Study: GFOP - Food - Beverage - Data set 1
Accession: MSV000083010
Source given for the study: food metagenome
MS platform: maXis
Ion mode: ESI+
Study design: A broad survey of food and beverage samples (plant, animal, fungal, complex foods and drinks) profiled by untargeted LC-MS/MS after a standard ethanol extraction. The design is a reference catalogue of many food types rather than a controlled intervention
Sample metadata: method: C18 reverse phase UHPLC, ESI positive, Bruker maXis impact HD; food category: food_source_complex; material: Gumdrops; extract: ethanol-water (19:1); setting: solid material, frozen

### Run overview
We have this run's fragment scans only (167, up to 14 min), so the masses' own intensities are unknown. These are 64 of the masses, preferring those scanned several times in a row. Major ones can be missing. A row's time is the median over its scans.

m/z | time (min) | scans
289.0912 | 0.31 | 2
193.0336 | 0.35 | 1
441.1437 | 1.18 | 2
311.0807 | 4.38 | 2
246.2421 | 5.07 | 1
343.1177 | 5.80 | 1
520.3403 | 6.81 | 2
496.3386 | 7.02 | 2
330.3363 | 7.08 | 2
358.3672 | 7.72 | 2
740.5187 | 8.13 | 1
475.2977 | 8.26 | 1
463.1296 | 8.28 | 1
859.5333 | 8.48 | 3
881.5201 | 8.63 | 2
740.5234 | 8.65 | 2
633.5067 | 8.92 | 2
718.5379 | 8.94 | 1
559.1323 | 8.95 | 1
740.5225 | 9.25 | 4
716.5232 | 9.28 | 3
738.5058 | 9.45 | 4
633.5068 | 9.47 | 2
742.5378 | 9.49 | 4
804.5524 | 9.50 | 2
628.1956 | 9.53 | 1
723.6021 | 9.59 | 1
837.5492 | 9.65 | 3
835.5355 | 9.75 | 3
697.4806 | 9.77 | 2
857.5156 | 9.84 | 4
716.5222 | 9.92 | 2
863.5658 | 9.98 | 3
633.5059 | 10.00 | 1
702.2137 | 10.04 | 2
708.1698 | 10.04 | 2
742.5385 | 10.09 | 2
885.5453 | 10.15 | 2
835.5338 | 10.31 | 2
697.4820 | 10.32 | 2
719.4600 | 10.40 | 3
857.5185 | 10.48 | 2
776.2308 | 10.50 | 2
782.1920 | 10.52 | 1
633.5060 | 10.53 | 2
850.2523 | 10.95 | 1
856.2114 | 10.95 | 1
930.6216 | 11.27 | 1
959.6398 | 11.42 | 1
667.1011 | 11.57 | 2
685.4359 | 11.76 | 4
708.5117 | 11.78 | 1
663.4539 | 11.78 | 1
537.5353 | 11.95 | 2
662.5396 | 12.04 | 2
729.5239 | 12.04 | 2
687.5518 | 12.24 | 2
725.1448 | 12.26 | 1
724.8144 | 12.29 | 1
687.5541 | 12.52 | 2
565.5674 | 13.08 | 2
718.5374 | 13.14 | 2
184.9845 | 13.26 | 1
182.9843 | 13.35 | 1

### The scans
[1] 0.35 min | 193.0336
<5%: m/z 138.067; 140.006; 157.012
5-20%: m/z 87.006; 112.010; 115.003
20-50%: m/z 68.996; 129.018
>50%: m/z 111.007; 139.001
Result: Putatively Citric acid (C6H8O7, [M+H]+): OC(=O)CC(O)(CC(=O)O)C(=O)O. Class: Organic acids and derivatives > Carboxylic acids and derivatives.
Peaks:
- 68.996 C3HO2+
- 87.006 C3H3O3+
- 111.007 C5H3O3+
- 115.003 C4H3O4+
- 129.018 C5H5O4+

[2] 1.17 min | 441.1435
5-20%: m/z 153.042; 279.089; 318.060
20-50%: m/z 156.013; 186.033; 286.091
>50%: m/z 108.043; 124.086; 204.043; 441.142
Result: [M+H]+ of C18H24N4O7S, probably Cc1cc(C)nc(NS(=O)(=O)c2ccc(NC3OC(CO)C(O)C(O)C3O)cc2)n1. Class: Benzene and substituted derivatives.
Possible structures for C18H24N4O7S [M+H]+ (probability):
- 0.75 Cc1cc(C)nc(NS(=O)(=O)c2ccc(NC3OC(CO)C(O)C(O)C3O)cc2)n1
- 0.25 not listed
Peaks:
- 108.043 C6H6NO+
- 124.086 C6H10N3+ (piece *Nc1nc(C)cc(C)n1)
- 156.013 C2H6NO7+
- 286.091 C12H16NO7+
- 318.060 C15H12NO7+
- 441.142 C18H25N4O7S+ (precursor)

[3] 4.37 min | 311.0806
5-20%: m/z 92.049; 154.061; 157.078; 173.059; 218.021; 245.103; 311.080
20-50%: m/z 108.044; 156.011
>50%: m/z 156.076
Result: [M+H]+ of C12H14N4O4S, probably Sulfadimethoxine, COc1cc(NS(=O)(=O)c2ccc(N)cc2)nc(OC)n1. Class: Benzene and substituted derivatives.
Possible structures for C12H14N4O4S [M+H]+ (probability):
- 0.79 Sulfadimethoxine, COc1cc(NS(=O)(=O)c2ccc(N)cc2)nc(OC)n1
- 0.09 sulphamoprine, COc1cc(OC)nc(NS(=O)(=O)c2ccc(N)cc2)n1
- 0.05 Sulfadoxine, COc1ncnc(NS(=O)(=O)c2ccc(N)cc2)c1OC
- 0.07 not listed
Peaks:
- 92.049 C6H6N+ (piece *c1ccc(N)cc1)
- 108.044 C6H6NO+
- 154.061 C6H8N3O2+ (piece *Nc1cc(OC)nc(OC)n1)
- 156.011 C6H6NO2S+ (piece *S(=O)(=O)c1ccc(N)cc1)
- 156.076 C6H10N3O2+ (piece *Nc1cc(OC)nc(OC)n1)
- 218.021 C6H8N3O4S+ (piece *S(=O)(=O)Nc1cc(OC)nc(OC)n1)
- 311.080 C12H15N4O4S+ (precursor)

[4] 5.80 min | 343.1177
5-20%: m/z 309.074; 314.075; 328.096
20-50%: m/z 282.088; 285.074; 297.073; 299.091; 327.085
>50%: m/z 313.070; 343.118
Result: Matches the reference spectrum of Scutellarein tetramethyl ether. Formula C19H18O6, ion [M+H]+, structure COc1ccc(-c2cc(=O)c3c(OC)c(OC)c(OC)cc3o2)cc1. Class: Phenylpropanoids and polyketides > Flavonoids.
Peaks:
- 282.088 C17H14O4+•
- 285.074 C16H13O5+
- 297.073 C17H13O5+
- 309.074 C18H13O5+
- 327.085 C18H15O6+
- 343.118 C19H19O6+ (precursor)

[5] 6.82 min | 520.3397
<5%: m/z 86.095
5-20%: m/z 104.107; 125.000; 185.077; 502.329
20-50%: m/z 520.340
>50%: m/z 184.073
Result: LPC 18:2, C26H50NO7P, [M+H]+; lysophosphatidylcholine by its class-specific fragments.
Peaks:
- 86.095 C5H12N+
- 104.107 C5H14NO+
- 125.000 C2H6O4P+
- 184.073 C5H15NO4P+
- 520.340 C26H51NO7P+ (precursor)

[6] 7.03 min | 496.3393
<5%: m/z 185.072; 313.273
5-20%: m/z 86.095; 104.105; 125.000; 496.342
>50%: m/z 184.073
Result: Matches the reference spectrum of LPC 16:0: C24H50NO7P, ion [M+H]+. (lysophosphatidylcholine).
Peaks:
- 86.095 C5H12N+
- 125.000 C2H6O4P+
- 184.073 C5H15NO4P+
- 313.273 C19H37O3+
- 496.342 C24H51NO7P+ (precursor)

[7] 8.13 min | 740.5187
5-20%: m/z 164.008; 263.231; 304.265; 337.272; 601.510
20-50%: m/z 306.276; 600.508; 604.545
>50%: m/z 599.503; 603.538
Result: Lipid: PE 36:4 (C41H74NO8P, [M+H]+).
Peaks:
- 337.272 C21H37O3+

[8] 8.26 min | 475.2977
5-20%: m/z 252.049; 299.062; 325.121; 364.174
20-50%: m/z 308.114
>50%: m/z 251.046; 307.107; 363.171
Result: Ion C28H44O4P+, likely [M+H]+ of C28H43O4P; structure open. Class: Organic phosphoric acids and derivatives.
Peaks:
- 251.046 C12H12O4P+
- 307.107 C16H20O4P+
- 363.171 C20H28O4P+

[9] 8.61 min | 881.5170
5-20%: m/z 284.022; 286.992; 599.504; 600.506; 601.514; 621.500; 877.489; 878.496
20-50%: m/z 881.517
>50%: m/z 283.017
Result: Ion C45H79NaO13P+, likely [M+Na]+ of C45H79O13P; structure open. Class: Glycerophospholipids.
Peaks:
- 283.017 C6H13NaO9P+
- 286.992 C8H9NaO8P+
- 621.500 C36H70NaO6+
- 881.517 C45H79NaO13P+ (precursor)

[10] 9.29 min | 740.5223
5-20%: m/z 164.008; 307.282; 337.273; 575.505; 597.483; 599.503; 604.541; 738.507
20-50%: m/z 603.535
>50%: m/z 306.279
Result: Ion C41H75NO8P+, likely [M+H]+ of C41H74NO8P; structure open. Class: Glycerophospholipids.
Possible structures for C41H74NO8P [M+H]+ (probability):
- 0.08 LNAPE 18:2/N-18:2, CCCCCC=CCC=CCCCCCCCC(=O)NCCOP(=O)(O)OCC(O)COC(=O)CCCCCCCC=CCC=CCCCCC
- 0.92 not listed
Peaks:
- 306.279 C20H36NO+

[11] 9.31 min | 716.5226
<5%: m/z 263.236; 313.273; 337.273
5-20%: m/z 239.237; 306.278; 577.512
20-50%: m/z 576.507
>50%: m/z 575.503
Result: Fragments are those of a phosphatidylethanolamine. Mass fits PE 34:2, C39H74NO8P, as [M+H]+. Sum composition; the individual chains are not resolved.
Peaks:
- 263.236 C18H31O+
- 306.278 C20H36NO+

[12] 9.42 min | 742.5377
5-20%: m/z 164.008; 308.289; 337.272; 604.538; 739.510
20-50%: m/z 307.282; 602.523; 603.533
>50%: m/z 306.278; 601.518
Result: Lipid: PE 36:3 (C41H76NO8P, [M+H]+).
Peaks:
- 306.278 C20H36NO+
- 337.272 C21H37O3+
- 603.533 C39H71O4+

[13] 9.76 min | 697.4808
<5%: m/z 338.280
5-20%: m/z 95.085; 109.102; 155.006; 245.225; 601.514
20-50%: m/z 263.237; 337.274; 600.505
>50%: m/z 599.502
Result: Ion C39H70O8P+, likely [M+H]+ of C39H69O8P; structure open. Class: Glycerophospholipids.
Peaks:
- 95.085 C7H11+
- 245.225 C18H29+
- 599.502 C39H67O4+
- 601.514 C39H69O4+

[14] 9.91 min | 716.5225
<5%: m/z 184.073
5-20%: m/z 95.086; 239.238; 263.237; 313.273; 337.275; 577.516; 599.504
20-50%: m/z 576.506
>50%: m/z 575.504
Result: Fragments are those of a phosphatidylethanolamine. Mass fits PE 34:2, C39H74NO8P, as [M+H]+.
Peaks:
- 95.086 C7H11+
- 577.516 C37H69O4+

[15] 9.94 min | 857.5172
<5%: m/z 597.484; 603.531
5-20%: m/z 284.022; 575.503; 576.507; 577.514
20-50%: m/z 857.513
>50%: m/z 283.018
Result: Ion C43H79NaO13P+, likely [M+Na]+ of C43H79O13P; structure open. Class: Glycerophospholipids.
Peaks:
- 283.018 C6H13NaO9P+
- 857.513 C43H79NaO13P+ (precursor)

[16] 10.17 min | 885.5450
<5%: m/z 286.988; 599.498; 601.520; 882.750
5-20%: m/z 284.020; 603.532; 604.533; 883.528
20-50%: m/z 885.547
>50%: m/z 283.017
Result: Ion C45H83NaO13P+, likely [M+Na]+ of C45H83O13P; structure open. Class: Glycerophospholipids.
Peaks:
- 283.017 C6H13NaO9P+
- 603.532 C39H71O4+
- 885.547 C45H83NaO13P+ (precursor)

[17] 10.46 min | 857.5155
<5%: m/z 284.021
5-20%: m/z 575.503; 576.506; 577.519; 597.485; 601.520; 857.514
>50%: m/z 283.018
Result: Ion C43H79NaO13P+, likely [M+Na]+ of C43H79O13P; structure open. Class: Glycerophospholipids.
Peaks:
- 283.018 C6H13NaO9P+
- 597.485 C39H65O4+
- 857.514 C43H79NaO13P+ (precursor)

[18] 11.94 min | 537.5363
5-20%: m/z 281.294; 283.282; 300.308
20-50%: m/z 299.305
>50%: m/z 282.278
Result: Tentatively N-[2-(hexadecanoylamino)ethyl]hexadecanamide, CCCCCCCCCCCCCCCC(=O)NCCNC(=O)CCCCCCCCCCCCCCC or a related isomer (C34H68N2O2, [M+H]+). Class: Fatty Acyls.
Peaks:
- 281.294 C18H37N2+
- 282.278 C18H36NO+
- 299.305 C18H39N2O+

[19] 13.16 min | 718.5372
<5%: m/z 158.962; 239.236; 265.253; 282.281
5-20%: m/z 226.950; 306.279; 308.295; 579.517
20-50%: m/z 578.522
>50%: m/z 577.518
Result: Lipid: PE 34:1 (C39H76NO8P, [M+H]+).
Peaks:
- 239.236 C16H31O+
- 306.279 C20H36NO+

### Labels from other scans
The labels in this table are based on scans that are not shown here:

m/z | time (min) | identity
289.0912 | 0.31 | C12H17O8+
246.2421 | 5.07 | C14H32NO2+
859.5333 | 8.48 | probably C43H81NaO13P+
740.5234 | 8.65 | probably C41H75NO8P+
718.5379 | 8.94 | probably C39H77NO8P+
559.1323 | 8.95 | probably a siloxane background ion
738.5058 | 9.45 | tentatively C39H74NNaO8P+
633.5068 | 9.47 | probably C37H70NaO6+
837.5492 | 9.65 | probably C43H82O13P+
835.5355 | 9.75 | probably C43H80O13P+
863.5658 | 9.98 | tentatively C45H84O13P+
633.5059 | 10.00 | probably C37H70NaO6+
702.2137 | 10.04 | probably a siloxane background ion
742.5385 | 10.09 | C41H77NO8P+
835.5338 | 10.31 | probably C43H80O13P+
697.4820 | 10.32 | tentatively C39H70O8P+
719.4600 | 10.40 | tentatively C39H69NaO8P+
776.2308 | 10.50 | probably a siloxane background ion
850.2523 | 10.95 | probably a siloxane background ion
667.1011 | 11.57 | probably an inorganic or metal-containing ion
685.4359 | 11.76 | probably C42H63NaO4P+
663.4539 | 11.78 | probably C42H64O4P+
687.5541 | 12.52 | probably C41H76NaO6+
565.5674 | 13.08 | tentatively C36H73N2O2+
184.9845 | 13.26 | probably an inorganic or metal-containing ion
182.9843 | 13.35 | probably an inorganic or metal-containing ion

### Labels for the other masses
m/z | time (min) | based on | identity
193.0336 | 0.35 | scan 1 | putatively Citric acid, C6H8O7 [M+H]+
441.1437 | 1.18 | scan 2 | likely Cc1cc(C)nc(NS(=O)(=O)c2ccc(NC3OC(CO)C(O)C(O)C3O)cc2)n1, C18H24N4O7S [M+H]+
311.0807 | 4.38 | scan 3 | likely Sulfadimethoxine, C12H14N4O4S [M+H]+, often an added standard
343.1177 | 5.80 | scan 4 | putatively Scutellarein tetramethyl ether, C19H18O6 [M+H]+
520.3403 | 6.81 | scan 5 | LPC 18:2, C26H50NO7P [M+H]+
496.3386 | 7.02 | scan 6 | putatively LPC 16:0, C24H50NO7P [M+H]+
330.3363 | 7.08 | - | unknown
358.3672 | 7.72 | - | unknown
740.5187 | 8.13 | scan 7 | PE 36:4, C41H74NO8P [M+H]+
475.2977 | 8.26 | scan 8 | probably C28H43O4P [M+H]+
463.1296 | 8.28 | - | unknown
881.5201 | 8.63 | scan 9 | probably C45H79O13P [M+Na]+
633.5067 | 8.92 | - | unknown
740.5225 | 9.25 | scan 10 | probably C41H74NO8P [M+H]+
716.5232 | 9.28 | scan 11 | PE 34:2, C39H74NO8P [M+H]+
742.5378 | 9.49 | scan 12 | PE 36:3, C41H76NO8P [M+H]+
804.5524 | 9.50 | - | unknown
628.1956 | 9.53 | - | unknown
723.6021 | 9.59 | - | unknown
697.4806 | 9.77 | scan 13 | probably C39H69O8P [M+H]+
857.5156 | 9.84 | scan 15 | probably C43H79O13P [M+Na]+
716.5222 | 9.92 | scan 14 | PE 34:2, C39H74NO8P [M+H]+
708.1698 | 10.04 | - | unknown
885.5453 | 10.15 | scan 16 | probably C45H83O13P [M+Na]+
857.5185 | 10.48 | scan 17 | probably C43H79O13P [M+Na]+
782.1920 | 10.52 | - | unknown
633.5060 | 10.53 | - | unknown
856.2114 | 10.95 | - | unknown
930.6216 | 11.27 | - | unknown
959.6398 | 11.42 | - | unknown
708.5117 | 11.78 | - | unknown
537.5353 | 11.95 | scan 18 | tentatively N-[2-(hexadecanoylamino)ethyl]hexadecanamide or an isomer, C34H68N2O2 [M+H]+, usually a lab contaminant
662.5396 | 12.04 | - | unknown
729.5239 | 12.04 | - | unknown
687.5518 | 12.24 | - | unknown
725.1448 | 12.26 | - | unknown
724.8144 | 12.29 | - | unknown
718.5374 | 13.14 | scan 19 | PE 34:1, C39H76NO8P [M+H]+

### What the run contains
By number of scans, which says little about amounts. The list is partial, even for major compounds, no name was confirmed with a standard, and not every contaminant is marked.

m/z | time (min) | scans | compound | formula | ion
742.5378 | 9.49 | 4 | PE 36:3 | C41H76NO8P | [M+H]+
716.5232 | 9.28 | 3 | PE 34:2 | C39H74NO8P | [M+H]+
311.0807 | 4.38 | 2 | likely Sulfadimethoxine, often an added standard | C12H14N4O4S | [M+H]+
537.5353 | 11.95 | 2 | tentatively N-[2-(hexadecanoylamino)ethyl]hexadecanamide or an isomer, usually a lab contaminant | C34H68N2O2 | [M+H]+
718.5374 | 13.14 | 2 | PE 34:1 | C39H76NO8P | [M+H]+
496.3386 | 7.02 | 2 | putatively LPC 16:0 | C24H50NO7P | [M+H]+
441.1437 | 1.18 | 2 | likely Cc1cc(C)nc(NS(=O)(=O)c2ccc(NC3OC(CO)C(O)C(O)C3O)cc2)n1 | C18H24N4O7S | [M+H]+
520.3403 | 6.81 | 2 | LPC 18:2 | C26H50NO7P | [M+H]+
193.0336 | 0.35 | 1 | putatively Citric acid | C6H8O7 | [M+H]+
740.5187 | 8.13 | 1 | PE 36:4 | C41H74NO8P | [M+H]+
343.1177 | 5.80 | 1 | putatively Scutellarein tetramethyl ether | C19H18O6 | [M+H]+